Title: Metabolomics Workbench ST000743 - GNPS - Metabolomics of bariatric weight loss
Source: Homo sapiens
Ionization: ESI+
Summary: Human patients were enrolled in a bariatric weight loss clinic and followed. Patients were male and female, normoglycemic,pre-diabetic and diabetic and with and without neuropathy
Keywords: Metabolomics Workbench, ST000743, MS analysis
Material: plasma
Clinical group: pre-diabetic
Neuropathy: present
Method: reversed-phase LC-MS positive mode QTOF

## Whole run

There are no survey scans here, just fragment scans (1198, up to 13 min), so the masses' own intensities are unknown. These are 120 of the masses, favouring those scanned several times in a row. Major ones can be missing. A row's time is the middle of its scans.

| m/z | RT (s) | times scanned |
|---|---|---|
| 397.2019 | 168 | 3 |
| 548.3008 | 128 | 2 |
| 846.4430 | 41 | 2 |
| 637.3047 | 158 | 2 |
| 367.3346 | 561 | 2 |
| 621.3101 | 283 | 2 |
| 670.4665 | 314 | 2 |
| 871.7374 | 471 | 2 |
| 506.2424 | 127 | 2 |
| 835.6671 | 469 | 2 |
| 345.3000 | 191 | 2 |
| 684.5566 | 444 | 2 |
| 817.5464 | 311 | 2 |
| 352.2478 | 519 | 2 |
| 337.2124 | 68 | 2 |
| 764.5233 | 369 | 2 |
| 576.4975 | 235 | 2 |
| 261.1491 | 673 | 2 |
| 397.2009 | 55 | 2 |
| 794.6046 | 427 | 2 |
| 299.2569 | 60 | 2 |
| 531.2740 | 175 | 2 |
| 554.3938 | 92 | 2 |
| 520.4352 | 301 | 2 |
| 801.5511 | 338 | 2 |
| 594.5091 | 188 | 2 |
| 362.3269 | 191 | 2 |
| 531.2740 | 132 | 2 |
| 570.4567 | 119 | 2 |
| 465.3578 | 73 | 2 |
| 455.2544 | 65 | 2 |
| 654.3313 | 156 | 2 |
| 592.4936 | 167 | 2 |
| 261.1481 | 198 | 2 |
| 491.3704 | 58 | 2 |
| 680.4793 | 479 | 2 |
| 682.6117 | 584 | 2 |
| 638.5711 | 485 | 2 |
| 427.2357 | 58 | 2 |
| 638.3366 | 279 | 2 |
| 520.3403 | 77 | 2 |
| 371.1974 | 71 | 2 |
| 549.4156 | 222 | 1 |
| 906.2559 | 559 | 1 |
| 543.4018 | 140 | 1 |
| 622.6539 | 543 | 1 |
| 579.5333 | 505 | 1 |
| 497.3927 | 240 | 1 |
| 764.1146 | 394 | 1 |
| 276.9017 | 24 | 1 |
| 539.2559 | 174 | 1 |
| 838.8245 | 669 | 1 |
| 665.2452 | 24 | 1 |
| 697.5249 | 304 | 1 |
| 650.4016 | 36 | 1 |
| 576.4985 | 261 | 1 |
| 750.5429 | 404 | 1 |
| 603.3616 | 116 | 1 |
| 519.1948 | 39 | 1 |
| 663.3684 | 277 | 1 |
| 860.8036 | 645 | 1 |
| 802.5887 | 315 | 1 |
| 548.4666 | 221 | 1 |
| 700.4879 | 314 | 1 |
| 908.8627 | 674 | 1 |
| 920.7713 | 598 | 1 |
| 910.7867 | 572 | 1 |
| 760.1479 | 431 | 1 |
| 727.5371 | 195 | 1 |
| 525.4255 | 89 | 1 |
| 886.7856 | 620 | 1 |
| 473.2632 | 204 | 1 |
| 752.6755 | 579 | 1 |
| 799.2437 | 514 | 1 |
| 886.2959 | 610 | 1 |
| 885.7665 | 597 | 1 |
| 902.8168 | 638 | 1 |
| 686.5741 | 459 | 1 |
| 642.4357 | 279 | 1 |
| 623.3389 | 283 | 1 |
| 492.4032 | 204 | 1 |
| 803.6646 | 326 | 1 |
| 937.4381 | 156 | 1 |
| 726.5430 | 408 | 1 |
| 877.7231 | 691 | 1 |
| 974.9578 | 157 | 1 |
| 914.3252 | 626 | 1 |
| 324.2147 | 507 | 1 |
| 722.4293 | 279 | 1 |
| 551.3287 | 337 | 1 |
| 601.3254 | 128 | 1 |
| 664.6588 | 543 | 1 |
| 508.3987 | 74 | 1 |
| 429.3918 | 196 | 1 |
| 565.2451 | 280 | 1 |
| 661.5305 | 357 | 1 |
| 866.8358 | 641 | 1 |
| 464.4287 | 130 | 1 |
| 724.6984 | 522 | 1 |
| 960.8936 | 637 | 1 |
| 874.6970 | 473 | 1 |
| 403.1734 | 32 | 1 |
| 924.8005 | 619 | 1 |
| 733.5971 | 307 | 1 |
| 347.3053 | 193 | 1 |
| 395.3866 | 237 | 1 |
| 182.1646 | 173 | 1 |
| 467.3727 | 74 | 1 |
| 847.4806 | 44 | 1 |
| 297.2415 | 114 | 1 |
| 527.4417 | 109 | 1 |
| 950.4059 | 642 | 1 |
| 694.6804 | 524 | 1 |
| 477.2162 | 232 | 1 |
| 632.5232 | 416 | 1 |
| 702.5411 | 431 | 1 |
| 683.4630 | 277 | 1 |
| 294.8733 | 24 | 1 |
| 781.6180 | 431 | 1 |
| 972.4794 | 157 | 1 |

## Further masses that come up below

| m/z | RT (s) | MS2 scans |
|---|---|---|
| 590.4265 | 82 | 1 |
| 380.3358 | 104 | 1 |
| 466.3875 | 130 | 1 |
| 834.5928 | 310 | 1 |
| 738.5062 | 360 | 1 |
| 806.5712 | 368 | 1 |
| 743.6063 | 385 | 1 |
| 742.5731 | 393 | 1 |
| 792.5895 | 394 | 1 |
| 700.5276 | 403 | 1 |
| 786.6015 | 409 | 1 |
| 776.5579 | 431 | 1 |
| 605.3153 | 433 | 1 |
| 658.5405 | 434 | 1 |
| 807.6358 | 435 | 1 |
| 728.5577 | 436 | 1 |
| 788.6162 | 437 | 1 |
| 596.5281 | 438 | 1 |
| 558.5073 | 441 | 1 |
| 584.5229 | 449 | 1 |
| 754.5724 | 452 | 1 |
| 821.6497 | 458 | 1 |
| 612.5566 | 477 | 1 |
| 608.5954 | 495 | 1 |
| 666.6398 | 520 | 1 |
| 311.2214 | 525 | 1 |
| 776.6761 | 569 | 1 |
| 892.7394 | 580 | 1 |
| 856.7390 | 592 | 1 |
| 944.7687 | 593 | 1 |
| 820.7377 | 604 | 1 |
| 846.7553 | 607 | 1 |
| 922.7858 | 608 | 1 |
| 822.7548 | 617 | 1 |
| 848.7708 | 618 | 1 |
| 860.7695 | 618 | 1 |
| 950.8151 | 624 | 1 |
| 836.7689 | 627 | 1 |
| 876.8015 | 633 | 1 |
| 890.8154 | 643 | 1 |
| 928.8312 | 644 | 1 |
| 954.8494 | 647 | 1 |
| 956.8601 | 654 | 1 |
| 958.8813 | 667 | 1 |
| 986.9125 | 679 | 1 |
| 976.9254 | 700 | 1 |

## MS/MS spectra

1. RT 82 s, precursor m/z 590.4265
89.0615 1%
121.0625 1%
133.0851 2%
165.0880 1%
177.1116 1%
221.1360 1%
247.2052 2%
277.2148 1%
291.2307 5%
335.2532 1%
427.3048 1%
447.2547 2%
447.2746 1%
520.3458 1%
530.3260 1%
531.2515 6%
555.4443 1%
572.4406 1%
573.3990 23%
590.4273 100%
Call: Tentatively CCCCCCCCCc1ccc(OCCOCCOCCOCCOCCOCCOCCOCCO)cc1 or a related isomer (C31H56O9, [M+NH4]+). Likely class: Phenol ethers.
Possible structures for C31H56O9 [M+NH4]+ (probability):
  CCCCCCCCCc1ccc(OCCOCCOCCOCCOCCOCCOCCOCCO)cc1 0.43
  CCCCCCC(C)(C)c1ccc(OCCOCCOCCOCCOCCOCCOCCOCCO)cc1 0.11
  CCCCC(CCCC)c1ccc(OCCOCCOCCOCCOCCOCCOCCOCCO)cc1 0.04
  CCC(C)CCC(CC)c1ccc(OCCOCCOCCOCCOCCOCCOCCOCCO)cc1 0.04
  other 0.38
Peak assignments:
  247.2052: C17H27O+
  291.2307: C19H31O2+
  573.3990: C31H57O9+ loss of NH3
  590.4273: C31H60NO9+ precursor

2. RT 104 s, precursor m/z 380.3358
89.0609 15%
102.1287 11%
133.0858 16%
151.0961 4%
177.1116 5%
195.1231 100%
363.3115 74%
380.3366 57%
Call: [M+NH4]+ of C20H42O5; probably 3,6,9,12-Tetraoxatetracosan-1-ol, CCCCCCCCCCCCOCCOCCOCCOCCO or a near isomer. Likely class: Organooxygen compounds.
Peak assignments:
  195.1231: C8H19O5+ loss of C12H27N
  363.3115: C20H43O5+ loss of NH3
  380.3366: C20H46NO5+ precursor

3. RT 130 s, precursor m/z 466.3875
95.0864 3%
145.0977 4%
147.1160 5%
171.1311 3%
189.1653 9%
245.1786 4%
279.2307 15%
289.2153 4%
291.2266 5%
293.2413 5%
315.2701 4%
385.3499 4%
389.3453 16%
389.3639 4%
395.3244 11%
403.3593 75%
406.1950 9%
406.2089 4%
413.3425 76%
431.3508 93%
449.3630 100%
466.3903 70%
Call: A weak lead: FA 28:4;O2, C28H48O4, [M+NH4]+.
Peak assignments:
  147.1160: C11H15+
  279.2307: C18H31O2+ loss of C10H21NO2
  403.3593: C27H47O2+ loss of CH5NO2
  413.3425: C28H45O2+ loss of 2 H2O + NH3
  431.3508: C28H47O3+ loss of H2O + NH3
  449.3630: C28H49O4+ loss of NH3
  466.3903: C28H52NO4+ precursor

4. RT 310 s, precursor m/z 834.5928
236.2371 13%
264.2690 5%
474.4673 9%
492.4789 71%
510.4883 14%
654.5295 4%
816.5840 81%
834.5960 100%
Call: A weak lead: Hex2Cer 32:1;O2, C44H83NO13, [M+H]+.
Peak assignments:
  236.2371: C16H30N+
  264.2690: C18H34N+
  474.4673: C32H60NO+
  492.4789: C32H62NO2+
  510.4883: C32H64NO3+
  654.5295: C38H72NO7+ loss of C6H12O6
  816.5840: C44H82NO12+ loss of H2O
  834.5960: C44H84NO13+ precursor

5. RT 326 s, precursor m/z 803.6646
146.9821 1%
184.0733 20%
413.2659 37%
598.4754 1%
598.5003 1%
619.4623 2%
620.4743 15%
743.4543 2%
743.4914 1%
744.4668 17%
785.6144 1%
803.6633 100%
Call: A weak lead: SM 40:1;O3, C45H91N2O7P, [M+H]+.
Peak assignments:
  184.0733: C5H15NO4P+
  803.6633: C45H92N2O7P+ precursor

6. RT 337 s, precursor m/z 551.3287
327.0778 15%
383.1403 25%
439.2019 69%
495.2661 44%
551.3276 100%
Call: [M+H]+ of C34H47O4P; best candidate, uncertain: bis(2,4-ditert-butylphenyl) phenyl phosphate, CC(C)(C)c1ccc(OP(=O)(Oc2ccccc2)Oc2ccc(C(C)(C)C)cc2C(C)(C)C)c(C(C)(C)C)c1. Likely class: Organic phosphoric acids and derivatives.
Possible structures for C34H47O4P [M+H]+ (probability):
  bis(2,4-ditert-butylphenyl) phenyl phosphate, CC(C)(C)c1ccc(OP(=O)(Oc2ccccc2)Oc2ccc(C(C)(C)C)cc2C(C)(C)C)c(C(C)(C)C)c1 0.55
  other 0.45
Peak assignments:
  327.0778: C18H16O4P+
  383.1403: C22H24O4P+ loss of C12H24
  439.2019: C26H32O4P+ loss of C8H16
  495.2661: C30H40O4P+ loss of C4H8
  551.3276: C34H48O4P+ precursor

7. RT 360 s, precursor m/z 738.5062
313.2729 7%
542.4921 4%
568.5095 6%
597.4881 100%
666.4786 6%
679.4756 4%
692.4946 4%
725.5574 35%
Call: phosphatidylethanolamine; PE 36:5; C41H72NO8P; [M+H]+. Only the total of carbons and double bonds is known.
Peak assignments:
  313.2729: C19H37O3+
  568.5095: C38H66NO2+ loss of C3H7O6P
  597.4881: C39H65O4+ loss of C2H8NO4P

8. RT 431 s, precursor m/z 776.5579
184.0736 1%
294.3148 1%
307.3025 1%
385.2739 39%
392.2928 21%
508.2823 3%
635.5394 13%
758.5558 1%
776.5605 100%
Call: A weak lead: PE O-40:7, C45H78NO7P, [M+H]+.
Peak assignments:
  385.2739: C25H37O3+
  508.2823: C27H43NO6P+
  635.5394: C43H71O3+ loss of C2H8NO4P
  776.5605: C45H79NO7P+ precursor

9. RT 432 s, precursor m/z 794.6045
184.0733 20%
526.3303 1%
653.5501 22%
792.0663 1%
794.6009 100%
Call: ether phosphatidylcholine; PC O-38:5; C46H84NO7P; [M+H]+.
Peak assignments:
  184.0733: C5H15NO4P+
  526.3303: C28H49NO6P+
  794.6009: C46H85NO7P+ precursor

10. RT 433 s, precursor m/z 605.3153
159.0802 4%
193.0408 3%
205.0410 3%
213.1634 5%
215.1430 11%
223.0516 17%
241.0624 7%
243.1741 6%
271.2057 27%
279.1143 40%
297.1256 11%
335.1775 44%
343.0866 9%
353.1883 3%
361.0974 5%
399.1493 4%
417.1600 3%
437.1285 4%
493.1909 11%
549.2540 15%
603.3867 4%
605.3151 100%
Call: Formula C33H50O6P2, ion [M+H]+. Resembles Bis (2,4-di-tert-butylphenyl) pentaerythritol diphosphite (CC(C)(C)c1ccc(OP2OCC3(CO2)COP(Oc2ccc(C(C)(C)C)cc2C(C)(C)C)OC3)c(C(C)(C)C)c1) but not peak for peak; possibly an isomer.
Peak assignments:
  159.0802: C11H11O+
  213.1634: C16H21+
  215.1430: C15H19O+
  223.0516: C11H12O3P+
  243.1741: C17H23O+
  271.2057: C19H27O+
  279.1143: C15H20O3P+
  335.1775: C19H28O3P+
  605.3151: C33H51O6P2+ precursor

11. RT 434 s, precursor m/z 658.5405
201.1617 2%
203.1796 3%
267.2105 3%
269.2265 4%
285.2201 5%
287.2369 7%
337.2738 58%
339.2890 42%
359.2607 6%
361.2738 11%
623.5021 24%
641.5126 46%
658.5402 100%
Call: Level 3: DG 38:6 | C41H68O5 | [M+NH4]+. Only the total of carbons and double bonds is known.
Peak assignments:
  203.1796: C15H23+
  267.2105: C20H27+
  269.2265: C20H29+
  285.2201: C20H29O+
  287.2369: C20H31O+
  337.2738: C21H37O3+
  339.2890: C21H39O3+
  359.2607: C26H33N+•
  361.2738: C23H37O3+
  623.5021: C41H67O4+ loss of H2O + NH3
  641.5126: C41H69O5+ loss of NH3
  658.5402: C41H72NO5+ precursor

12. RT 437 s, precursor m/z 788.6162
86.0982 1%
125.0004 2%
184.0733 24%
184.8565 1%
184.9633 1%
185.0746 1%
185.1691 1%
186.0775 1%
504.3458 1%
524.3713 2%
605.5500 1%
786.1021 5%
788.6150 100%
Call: [M+H]+ of PC 36:1, C44H86NO8P (rule-based lipid annotation).
Peak assignments:
  125.0004: C2H6O4P+
  184.0733: C5H15NO4P+
  524.3713: C26H55NO7P+
  788.6150: C44H87NO8P+ precursor

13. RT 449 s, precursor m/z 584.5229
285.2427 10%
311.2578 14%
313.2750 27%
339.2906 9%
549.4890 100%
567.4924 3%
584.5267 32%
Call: Lipid: DG 32:1 (C35H66O5, [M+NH4]+).
Peak assignments:
  285.2427: C17H33O3+
  311.2578: C19H35O3+
  313.2750: C19H37O3+
  339.2906: C21H39O3+
  549.4890: C35H65O4+ loss of H2O + NH3
  584.5267: C35H70NO5+ precursor

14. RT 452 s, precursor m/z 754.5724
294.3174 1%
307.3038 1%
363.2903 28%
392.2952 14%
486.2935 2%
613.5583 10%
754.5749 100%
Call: A weak lead: PE O-38:4, C43H80NO7P, [M+H]+.
Peak assignments:
  363.2903: C23H39O3+
  392.2952: C27H38NO+
  613.5583: C41H73O3+ loss of C2H8NO4P
  754.5749: C43H81NO7P+ precursor

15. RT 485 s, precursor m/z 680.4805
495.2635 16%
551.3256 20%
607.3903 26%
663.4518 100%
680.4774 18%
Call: [M+NH4]+ of C42H63O4P; best candidate, uncertain: Tris(2,4-di-tert-butylphenyl)phosphate, CC(C)(C)c1ccc(OP(=O)(Oc2ccc(C(C)(C)C)cc2C(C)(C)C)Oc2ccc(C(C)(C)C)cc2C(C)(C)C)c(C(C)(C)C)c1. Likely class: Organic phosphoric acids and derivatives.
Possible structures for C42H63O4P [M+NH4]+ (probability):
  Tris(2,4-di-tert-butylphenyl)phosphate, CC(C)(C)c1ccc(OP(=O)(Oc2ccc(C(C)(C)C)cc2C(C)(C)C)Oc2ccc(C(C)(C)C)cc2C(C)(C)C)c(C(C)(C)C)c1 0.61
  tris(3,5-ditert-butylphenyl) phosphate, CC(C)(C)c1cc(OP(=O)(Oc2cc(C(C)(C)C)cc(C(C)(C)C)c2)Oc2cc(C(C)(C)C)cc(C(C)(C)C)c2)cc(C(C)(C)C)c1 0.04
  other 0.35
Peak assignments:
  495.2635: C30H40O4P+ loss of C12H27N
  551.3256: C34H48O4P+ loss of C8H19N
  607.3903: C38H56O4P+ loss of C4H11N
  663.4518: C42H64O4P+ loss of NH3
  680.4774: C42H67NO4P+ precursor

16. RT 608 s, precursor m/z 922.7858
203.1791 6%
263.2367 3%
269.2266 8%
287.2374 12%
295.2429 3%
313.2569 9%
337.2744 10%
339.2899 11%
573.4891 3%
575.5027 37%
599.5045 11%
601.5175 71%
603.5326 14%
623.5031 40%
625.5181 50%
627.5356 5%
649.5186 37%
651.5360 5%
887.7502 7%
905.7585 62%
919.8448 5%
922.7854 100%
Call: triacylglycerol; TG 56:7; C59H100O6; [M+NH4]+. Only the total of carbons and double bonds is known.
Peak assignments:
  203.1791: C15H23+
  263.2367: C18H31O+
  269.2266: C20H29+
  287.2374: C20H31O+
  295.2429: C22H31+
  337.2744: C21H37O3+
  339.2899: C21H39O3+
  573.4891: C37H65O4+
  575.5027: C37H67O4+
  599.5045: C39H67O4+
  601.5175: C39H69O4+
  603.5326: C39H71O4+
  623.5031: C41H67O4+
  625.5181: C41H69O4+
  627.5356: C41H71O4+
  649.5186: C43H69O4+
  651.5360: C43H71O4+
  887.7502: C59H99O5+ loss of H2O + NH3
  905.7585: C59H101O6+ loss of NH3
  922.7854: C59H104NO6+ precursor

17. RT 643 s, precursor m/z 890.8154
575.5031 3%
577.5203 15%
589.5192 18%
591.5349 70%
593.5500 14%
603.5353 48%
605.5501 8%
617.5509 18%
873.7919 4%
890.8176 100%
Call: Level 3: TG 53:2 | C56H104O6 | [M+NH4]+. Only the total of carbons and double bonds is known.
Peak assignments:
  577.5203: C37H69O4+
  589.5192: C38H69O4+
  591.5349: C38H71O4+
  593.5500: C38H73O4+
  603.5353: C39H71O4+
  605.5501: C39H73O4+
  617.5509: C40H73O4+
  873.7919: C56H105O6+ loss of NH3
  890.8176: C56H108NO6+ precursor

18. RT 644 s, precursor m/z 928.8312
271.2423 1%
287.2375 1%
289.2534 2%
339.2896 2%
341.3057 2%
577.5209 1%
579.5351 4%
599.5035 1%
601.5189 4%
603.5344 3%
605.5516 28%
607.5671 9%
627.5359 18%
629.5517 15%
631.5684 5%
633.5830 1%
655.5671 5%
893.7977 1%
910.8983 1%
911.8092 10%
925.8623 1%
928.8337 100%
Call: Lipid: TG 56:4 (C59H106O6, [M+NH4]+). Sum composition; the individual chains are not resolved.
Peak assignments:
  271.2423: C20H31+
  289.2534: C20H33O+
  339.2896: C21H39O3+
  341.3057: C21H41O3+
  579.5351: C37H71O4+
  599.5035: C39H67O4+
  601.5189: C39H69O4+
  603.5344: C39H71O4+
  605.5516: C39H73O4+
  607.5671: C39H75O4+
  627.5359: C41H71O4+
  629.5517: C41H73O4+
  631.5684: C41H75O4+
  633.5830: C41H77O4+
  655.5671: C43H75O4+
  893.7977: C59H105O5+ loss of H2O + NH3
  911.8092: C59H107O6+ loss of NH3
  928.8337: C59H110NO6+ precursor

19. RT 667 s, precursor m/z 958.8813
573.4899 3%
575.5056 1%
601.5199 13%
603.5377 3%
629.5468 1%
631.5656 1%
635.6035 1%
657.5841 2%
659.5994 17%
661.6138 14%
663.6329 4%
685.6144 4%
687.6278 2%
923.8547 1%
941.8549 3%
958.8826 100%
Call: triacylglycerol; TG 58:3; C61H112O6; [M+NH4]+. Sum composition; the individual chains are not resolved.
Peak assignments:
  573.4899: C37H65O4+
  575.5056: C37H67O4+
  601.5199: C39H69O4+
  603.5377: C39H71O4+
  629.5468: C41H73O4+
  657.5841: C43H77O4+
  659.5994: C43H79O4+
  661.6138: C43H81O4+
  685.6144: C45H81O4+
  687.6278: C45H83O4+
  941.8549: C61H113O6+ loss of NH3
  958.8826: C61H116NO6+ precursor

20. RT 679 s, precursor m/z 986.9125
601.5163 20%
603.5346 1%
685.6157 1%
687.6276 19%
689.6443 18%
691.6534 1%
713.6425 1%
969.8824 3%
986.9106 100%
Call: Level 3: TG 60:3 | C63H116O6 | [M+NH4]+. Sum composition; the individual chains are not resolved.
Peak assignments:
  601.5163: C39H69O4+
  603.5346: C39H71O4+
  685.6157: C45H81O4+
  687.6276: C45H83O4+
  689.6443: C45H85O4+
  713.6425: C47H85O4+
  969.8824: C63H117O6+ loss of NH3
  986.9106: C63H120NO6+ precursor

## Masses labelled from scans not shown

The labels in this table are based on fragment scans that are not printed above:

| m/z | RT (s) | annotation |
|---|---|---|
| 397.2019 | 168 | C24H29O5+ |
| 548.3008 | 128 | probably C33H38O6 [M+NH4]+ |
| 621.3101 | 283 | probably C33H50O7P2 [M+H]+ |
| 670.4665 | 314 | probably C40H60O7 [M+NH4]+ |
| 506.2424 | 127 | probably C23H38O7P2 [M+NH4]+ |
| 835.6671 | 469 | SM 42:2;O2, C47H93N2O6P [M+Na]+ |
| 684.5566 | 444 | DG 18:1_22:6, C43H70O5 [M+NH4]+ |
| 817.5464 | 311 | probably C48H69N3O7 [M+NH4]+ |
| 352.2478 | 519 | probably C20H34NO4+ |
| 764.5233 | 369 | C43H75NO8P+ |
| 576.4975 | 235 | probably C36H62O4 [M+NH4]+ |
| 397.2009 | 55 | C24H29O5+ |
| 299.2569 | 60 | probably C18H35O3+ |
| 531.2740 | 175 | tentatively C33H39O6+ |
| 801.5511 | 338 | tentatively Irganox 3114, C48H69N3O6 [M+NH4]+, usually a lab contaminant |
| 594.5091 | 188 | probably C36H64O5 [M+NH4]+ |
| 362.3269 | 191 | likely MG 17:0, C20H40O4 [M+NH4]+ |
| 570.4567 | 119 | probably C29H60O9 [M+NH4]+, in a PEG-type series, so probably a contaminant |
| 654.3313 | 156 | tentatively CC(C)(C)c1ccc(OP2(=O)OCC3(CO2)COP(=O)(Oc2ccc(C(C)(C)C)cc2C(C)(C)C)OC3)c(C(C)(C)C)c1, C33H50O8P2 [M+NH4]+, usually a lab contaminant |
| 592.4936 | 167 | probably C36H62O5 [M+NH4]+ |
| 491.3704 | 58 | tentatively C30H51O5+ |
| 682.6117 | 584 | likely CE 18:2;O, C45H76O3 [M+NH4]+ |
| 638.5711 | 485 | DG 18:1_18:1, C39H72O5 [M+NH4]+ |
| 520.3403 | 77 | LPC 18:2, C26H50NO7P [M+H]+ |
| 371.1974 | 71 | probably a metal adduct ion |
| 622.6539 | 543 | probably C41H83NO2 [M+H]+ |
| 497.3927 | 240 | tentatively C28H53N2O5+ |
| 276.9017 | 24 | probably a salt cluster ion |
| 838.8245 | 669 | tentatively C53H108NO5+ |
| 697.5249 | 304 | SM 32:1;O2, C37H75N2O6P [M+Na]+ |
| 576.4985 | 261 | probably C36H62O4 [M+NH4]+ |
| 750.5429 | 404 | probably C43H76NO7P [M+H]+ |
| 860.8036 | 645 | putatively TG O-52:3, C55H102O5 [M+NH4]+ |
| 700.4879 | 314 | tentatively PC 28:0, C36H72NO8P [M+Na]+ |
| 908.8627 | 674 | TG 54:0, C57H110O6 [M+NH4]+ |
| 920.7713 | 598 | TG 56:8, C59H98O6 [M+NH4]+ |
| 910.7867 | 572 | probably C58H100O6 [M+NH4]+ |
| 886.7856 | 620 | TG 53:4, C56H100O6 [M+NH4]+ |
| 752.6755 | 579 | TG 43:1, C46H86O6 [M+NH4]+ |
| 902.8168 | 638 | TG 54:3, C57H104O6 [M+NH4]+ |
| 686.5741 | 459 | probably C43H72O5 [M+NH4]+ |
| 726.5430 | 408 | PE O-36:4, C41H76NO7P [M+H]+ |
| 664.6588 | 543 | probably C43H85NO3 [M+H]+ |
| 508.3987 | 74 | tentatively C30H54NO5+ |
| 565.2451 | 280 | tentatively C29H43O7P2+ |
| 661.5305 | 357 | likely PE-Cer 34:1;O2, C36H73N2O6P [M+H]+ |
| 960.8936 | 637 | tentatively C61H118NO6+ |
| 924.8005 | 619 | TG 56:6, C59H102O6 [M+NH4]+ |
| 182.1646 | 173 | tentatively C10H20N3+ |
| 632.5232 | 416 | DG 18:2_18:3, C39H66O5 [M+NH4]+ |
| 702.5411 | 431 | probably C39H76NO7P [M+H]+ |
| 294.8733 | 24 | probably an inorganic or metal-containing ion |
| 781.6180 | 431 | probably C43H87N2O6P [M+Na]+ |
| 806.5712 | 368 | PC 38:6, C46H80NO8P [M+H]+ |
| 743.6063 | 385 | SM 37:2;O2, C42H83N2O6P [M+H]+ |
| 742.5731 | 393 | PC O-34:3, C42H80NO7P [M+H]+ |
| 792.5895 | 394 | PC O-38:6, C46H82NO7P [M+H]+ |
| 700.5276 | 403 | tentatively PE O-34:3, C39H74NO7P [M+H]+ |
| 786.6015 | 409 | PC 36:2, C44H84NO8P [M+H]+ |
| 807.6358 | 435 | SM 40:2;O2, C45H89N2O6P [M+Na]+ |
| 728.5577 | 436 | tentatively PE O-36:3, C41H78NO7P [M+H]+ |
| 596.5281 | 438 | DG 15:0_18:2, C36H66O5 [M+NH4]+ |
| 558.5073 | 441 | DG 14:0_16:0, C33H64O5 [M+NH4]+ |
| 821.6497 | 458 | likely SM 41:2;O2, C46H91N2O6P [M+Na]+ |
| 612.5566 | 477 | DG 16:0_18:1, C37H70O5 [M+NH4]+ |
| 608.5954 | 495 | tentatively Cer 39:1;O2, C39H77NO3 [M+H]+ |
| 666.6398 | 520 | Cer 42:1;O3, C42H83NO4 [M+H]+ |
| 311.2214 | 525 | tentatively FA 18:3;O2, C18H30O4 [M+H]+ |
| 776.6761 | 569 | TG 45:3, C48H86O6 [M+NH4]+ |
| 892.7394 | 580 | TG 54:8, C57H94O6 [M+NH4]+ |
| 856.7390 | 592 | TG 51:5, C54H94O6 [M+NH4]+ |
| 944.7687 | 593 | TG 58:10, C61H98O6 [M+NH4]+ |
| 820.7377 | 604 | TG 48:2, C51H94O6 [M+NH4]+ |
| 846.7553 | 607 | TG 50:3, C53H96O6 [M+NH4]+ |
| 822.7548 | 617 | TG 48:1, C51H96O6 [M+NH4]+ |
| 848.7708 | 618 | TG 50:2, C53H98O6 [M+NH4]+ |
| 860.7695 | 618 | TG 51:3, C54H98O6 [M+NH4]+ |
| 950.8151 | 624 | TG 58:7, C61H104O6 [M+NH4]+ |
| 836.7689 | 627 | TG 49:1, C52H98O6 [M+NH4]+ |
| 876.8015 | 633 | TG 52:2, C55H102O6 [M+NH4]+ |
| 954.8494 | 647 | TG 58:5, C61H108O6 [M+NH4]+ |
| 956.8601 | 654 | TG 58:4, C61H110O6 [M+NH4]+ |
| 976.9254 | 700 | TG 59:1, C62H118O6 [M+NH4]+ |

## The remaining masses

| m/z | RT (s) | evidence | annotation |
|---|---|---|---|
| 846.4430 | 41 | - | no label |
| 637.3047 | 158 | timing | probably [M+H]+ of the molecule that gives 654.3313 (C33H50O8P2), usually a lab contaminant |
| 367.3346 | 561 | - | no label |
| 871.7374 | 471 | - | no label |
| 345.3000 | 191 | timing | probably [M+H]+ of the molecule that gives 362.3269 (likely MG 17:0) |
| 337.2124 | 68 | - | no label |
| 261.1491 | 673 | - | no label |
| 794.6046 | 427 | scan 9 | PC O-38:5, C46H84NO7P [M+H]+ |
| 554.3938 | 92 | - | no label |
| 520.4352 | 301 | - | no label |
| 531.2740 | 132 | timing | probably [M+H]+ of the molecule that gives 548.3008 (C33H38O6) |
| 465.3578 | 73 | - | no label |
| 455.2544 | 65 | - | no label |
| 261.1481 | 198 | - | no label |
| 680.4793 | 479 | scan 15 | tentatively Tris(2,4-di-tert-butylphenyl)phosphate, C42H63O4P [M+NH4]+, usually a lab contaminant |
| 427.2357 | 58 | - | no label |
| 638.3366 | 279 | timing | probably [M+NH4]+ of the molecule that gives 621.3101 (C33H50O7P2) |
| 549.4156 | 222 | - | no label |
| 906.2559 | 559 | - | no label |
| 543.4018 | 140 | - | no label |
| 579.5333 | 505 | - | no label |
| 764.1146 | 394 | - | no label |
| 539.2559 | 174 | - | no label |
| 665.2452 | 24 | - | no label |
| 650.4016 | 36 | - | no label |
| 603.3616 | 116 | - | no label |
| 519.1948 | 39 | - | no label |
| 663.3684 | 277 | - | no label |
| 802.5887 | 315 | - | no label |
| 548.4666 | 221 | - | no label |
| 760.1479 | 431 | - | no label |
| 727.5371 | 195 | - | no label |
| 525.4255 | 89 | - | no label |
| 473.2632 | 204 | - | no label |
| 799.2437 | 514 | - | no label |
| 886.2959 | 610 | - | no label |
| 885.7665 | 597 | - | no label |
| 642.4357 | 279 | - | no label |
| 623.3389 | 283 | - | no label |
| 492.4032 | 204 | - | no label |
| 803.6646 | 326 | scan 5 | tentatively SM 40:1;O3, C45H91N2O7P [M+H]+ |
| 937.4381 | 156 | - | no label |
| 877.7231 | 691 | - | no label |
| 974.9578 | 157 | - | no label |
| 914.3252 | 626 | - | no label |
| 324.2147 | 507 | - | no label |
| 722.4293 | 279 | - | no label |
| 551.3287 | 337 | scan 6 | tentatively bis(2,4-ditert-butylphenyl) phenyl phosphate, C34H47O4P [M+H]+, usually a lab contaminant |
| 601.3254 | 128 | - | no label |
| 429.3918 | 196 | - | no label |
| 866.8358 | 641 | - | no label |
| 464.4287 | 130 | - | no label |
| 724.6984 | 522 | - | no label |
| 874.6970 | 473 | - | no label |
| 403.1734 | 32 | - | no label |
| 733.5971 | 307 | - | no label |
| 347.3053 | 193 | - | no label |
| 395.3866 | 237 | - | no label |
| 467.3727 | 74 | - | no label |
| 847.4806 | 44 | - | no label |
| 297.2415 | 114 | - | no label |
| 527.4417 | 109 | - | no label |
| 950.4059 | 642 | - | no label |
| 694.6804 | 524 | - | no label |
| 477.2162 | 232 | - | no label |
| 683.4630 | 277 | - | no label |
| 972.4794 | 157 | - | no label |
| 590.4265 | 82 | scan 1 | tentatively CCCCCCCCCc1ccc(OCCOCCOCCOCCOCCOCCOCCOCCO)cc1 or an isomer, C31H56O9 [M+NH4]+, usually a lab contaminant |
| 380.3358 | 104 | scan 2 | likely 3,6,9,12-Tetraoxatetracosan-1-ol or an isomer, C20H42O5 [M+NH4]+, usually a lab contaminant |
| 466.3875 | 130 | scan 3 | tentatively FA 28:4;O2, C28H48O4 [M+NH4]+ |
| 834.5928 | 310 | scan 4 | tentatively Hex2Cer 32:1;O2, C44H83NO13 [M+H]+ |
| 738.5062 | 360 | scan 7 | PE 36:5, C41H72NO8P [M+H]+ |
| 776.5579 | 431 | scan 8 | tentatively PE O-40:7, C45H78NO7P [M+H]+ |
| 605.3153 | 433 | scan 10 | tentatively Bis (2,4-di-tert-butylphenyl) pentaerythritol diphosphite or an isomer, C33H50O6P2 [M+H]+, usually a lab contaminant |
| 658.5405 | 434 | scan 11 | DG 38:6, C41H68O5 [M+NH4]+ |
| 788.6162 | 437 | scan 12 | PC 36:1, C44H86NO8P [M+H]+ |
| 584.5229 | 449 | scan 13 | DG 32:1, C35H66O5 [M+NH4]+ |
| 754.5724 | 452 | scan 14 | tentatively PE O-38:4, C43H80NO7P [M+H]+ |
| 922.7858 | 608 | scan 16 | TG 56:7, C59H100O6 [M+NH4]+ |
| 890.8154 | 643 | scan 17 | TG 53:2, C56H104O6 [M+NH4]+ |
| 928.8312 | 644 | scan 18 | TG 56:4, C59H106O6 [M+NH4]+ |
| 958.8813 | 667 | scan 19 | TG 58:3, C61H112O6 [M+NH4]+ |
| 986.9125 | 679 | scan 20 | TG 60:3, C63H116O6 [M+NH4]+ |

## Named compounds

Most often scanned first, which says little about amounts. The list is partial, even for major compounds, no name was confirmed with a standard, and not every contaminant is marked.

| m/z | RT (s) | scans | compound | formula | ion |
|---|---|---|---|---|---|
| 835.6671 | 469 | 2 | SM 42:2;O2 | C47H93N2O6P | [M+Na]+ |
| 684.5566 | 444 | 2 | DG 18:1_22:6 | C43H70O5 | [M+NH4]+ |
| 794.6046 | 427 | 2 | PC O-38:5 | C46H84NO7P | [M+H]+ |
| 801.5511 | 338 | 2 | tentatively Irganox 3114, usually a lab contaminant | C48H69N3O6 | [M+NH4]+ |
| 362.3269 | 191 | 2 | likely MG 17:0 | C20H40O4 | [M+NH4]+ |
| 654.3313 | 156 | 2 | tentatively CC(C)(C)c1ccc(OP2(=O)OCC3(CO2)COP(=O)(Oc2ccc(C(C)(C)C)cc2C(C)(C)C)OC3)c(C(C)(C)C)c1, usually a lab contaminant | C33H50O8P2 | [M+NH4]+ |
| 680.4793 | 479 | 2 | tentatively Tris(2,4-di-tert-butylphenyl)phosphate, usually a lab contaminant | C42H63O4P | [M+NH4]+ |
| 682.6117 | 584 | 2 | likely CE 18:2;O | C45H76O3 | [M+NH4]+ |
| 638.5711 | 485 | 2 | DG 18:1_18:1 | C39H72O5 | [M+NH4]+ |
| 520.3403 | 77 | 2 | LPC 18:2 | C26H50NO7P | [M+H]+ |
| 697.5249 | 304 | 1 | SM 32:1;O2 | C37H75N2O6P | [M+Na]+ |
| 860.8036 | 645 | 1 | putatively TG O-52:3 | C55H102O5 | [M+NH4]+ |
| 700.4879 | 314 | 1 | tentatively PC 28:0 | C36H72NO8P | [M+Na]+ |
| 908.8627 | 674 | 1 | TG 54:0 | C57H110O6 | [M+NH4]+ |
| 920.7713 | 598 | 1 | TG 56:8 | C59H98O6 | [M+NH4]+ |
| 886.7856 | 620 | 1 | TG 53:4 | C56H100O6 | [M+NH4]+ |
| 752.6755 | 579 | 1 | TG 43:1 | C46H86O6 | [M+NH4]+ |
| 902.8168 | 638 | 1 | TG 54:3 | C57H104O6 | [M+NH4]+ |
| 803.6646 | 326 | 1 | tentatively SM 40:1;O3 | C45H91N2O7P | [M+H]+ |
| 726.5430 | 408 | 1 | PE O-36:4 | C41H76NO7P | [M+H]+ |
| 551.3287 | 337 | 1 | tentatively bis(2,4-ditert-butylphenyl) phenyl phosphate, usually a lab contaminant | C34H47O4P | [M+H]+ |
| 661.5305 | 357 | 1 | likely PE-Cer 34:1;O2 | C36H73N2O6P | [M+H]+ |
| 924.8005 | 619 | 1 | TG 56:6 | C59H102O6 | [M+NH4]+ |
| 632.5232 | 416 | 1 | DG 18:2_18:3 | C39H66O5 | [M+NH4]+ |
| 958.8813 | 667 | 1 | TG 58:3 | C61H112O6 | [M+NH4]+ |
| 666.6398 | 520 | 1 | Cer 42:1;O3 | C42H83NO4 | [M+H]+ |
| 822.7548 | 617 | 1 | TG 48:1 | C51H96O6 | [M+NH4]+ |
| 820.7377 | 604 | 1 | TG 48:2 | C51H94O6 | [M+NH4]+ |
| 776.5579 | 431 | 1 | tentatively PE O-40:7 | C45H78NO7P | [M+H]+ |
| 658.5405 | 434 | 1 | DG 38:6 | C41H68O5 | [M+NH4]+ |
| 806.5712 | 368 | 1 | PC 38:6 | C46H80NO8P | [M+H]+ |
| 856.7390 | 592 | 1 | TG 51:5 | C54H94O6 | [M+NH4]+ |
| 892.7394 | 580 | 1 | TG 54:8 | C57H94O6 | [M+NH4]+ |
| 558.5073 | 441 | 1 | DG 14:0_16:0 | C33H64O5 | [M+NH4]+ |
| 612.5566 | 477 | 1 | DG 16:0_18:1 | C37H70O5 | [M+NH4]+ |
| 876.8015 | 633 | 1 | TG 52:2 | C55H102O6 | [M+NH4]+ |
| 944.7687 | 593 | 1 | TG 58:10 | C61H98O6 | [M+NH4]+ |
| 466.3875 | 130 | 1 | tentatively FA 28:4;O2 | C28H48O4 | [M+NH4]+ |
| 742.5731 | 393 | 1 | PC O-34:3 | C42H80NO7P | [M+H]+ |
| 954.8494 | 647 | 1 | TG 58:5 | C61H108O6 | [M+NH4]+ |
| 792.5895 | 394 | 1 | PC O-38:6 | C46H82NO7P | [M+H]+ |
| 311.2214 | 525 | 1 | tentatively FA 18:3;O2 | C18H30O4 | [M+H]+ |
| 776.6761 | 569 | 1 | TG 45:3 | C48H86O6 | [M+NH4]+ |
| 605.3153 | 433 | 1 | tentatively Bis (2,4-di-tert-butylphenyl) pentaerythritol diphosphite or an isomer, usually a lab contaminant | C33H50O6P2 | [M+H]+ |
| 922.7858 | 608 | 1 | TG 56:7 | C59H100O6 | [M+NH4]+ |
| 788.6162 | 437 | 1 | PC 36:1 | C44H86NO8P | [M+H]+ |
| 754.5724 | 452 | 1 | tentatively PE O-38:4 | C43H80NO7P | [M+H]+ |
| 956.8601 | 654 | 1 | TG 58:4 | C61H110O6 | [M+NH4]+ |
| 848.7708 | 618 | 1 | TG 50:2 | C53H98O6 | [M+NH4]+ |
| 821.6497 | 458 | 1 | likely SM 41:2;O2 | C46H91N2O6P | [M+Na]+ |
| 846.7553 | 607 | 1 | TG 50:3 | C53H96O6 | [M+NH4]+ |
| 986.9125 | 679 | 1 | TG 60:3 | C63H116O6 | [M+NH4]+ |
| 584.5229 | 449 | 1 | DG 32:1 | C35H66O5 | [M+NH4]+ |
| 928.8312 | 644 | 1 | TG 56:4 | C59H106O6 | [M+NH4]+ |
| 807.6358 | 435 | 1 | SM 40:2;O2 | C45H89N2O6P | [M+Na]+ |
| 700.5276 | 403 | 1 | tentatively PE O-34:3 | C39H74NO7P | [M+H]+ |
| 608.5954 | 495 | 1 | tentatively Cer 39:1;O2 | C39H77NO3 | [M+H]+ |
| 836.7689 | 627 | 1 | TG 49:1 | C52H98O6 | [M+NH4]+ |
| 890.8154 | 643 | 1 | TG 53:2 | C56H104O6 | [M+NH4]+ |
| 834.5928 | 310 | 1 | tentatively Hex2Cer 32:1;O2 | C44H83NO13 | [M+H]+ |
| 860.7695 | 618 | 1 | TG 51:3 | C54H98O6 | [M+NH4]+ |
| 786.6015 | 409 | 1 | PC 36:2 | C44H84NO8P | [M+H]+ |
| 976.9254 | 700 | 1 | TG 59:1 | C62H118O6 | [M+NH4]+ |
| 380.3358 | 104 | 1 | likely 3,6,9,12-Tetraoxatetracosan-1-ol or an isomer, usually a lab contaminant | C20H42O5 | [M+NH4]+ |
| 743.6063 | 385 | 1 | SM 37:2;O2 | C42H83N2O6P | [M+H]+ |
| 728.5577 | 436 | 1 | tentatively PE O-36:3 | C41H78NO7P | [M+H]+ |
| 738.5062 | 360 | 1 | PE 36:5 | C41H72NO8P | [M+H]+ |
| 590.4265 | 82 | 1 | tentatively CCCCCCCCCc1ccc(OCCOCCOCCOCCOCCOCCOCCOCCO)cc1 or an isomer, usually a lab contaminant | C31H56O9 | [M+NH4]+ |
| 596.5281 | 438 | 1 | DG 15:0_18:2 | C36H66O5 | [M+NH4]+ |
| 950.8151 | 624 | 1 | TG 58:7 | C61H104O6 | [M+NH4]+ |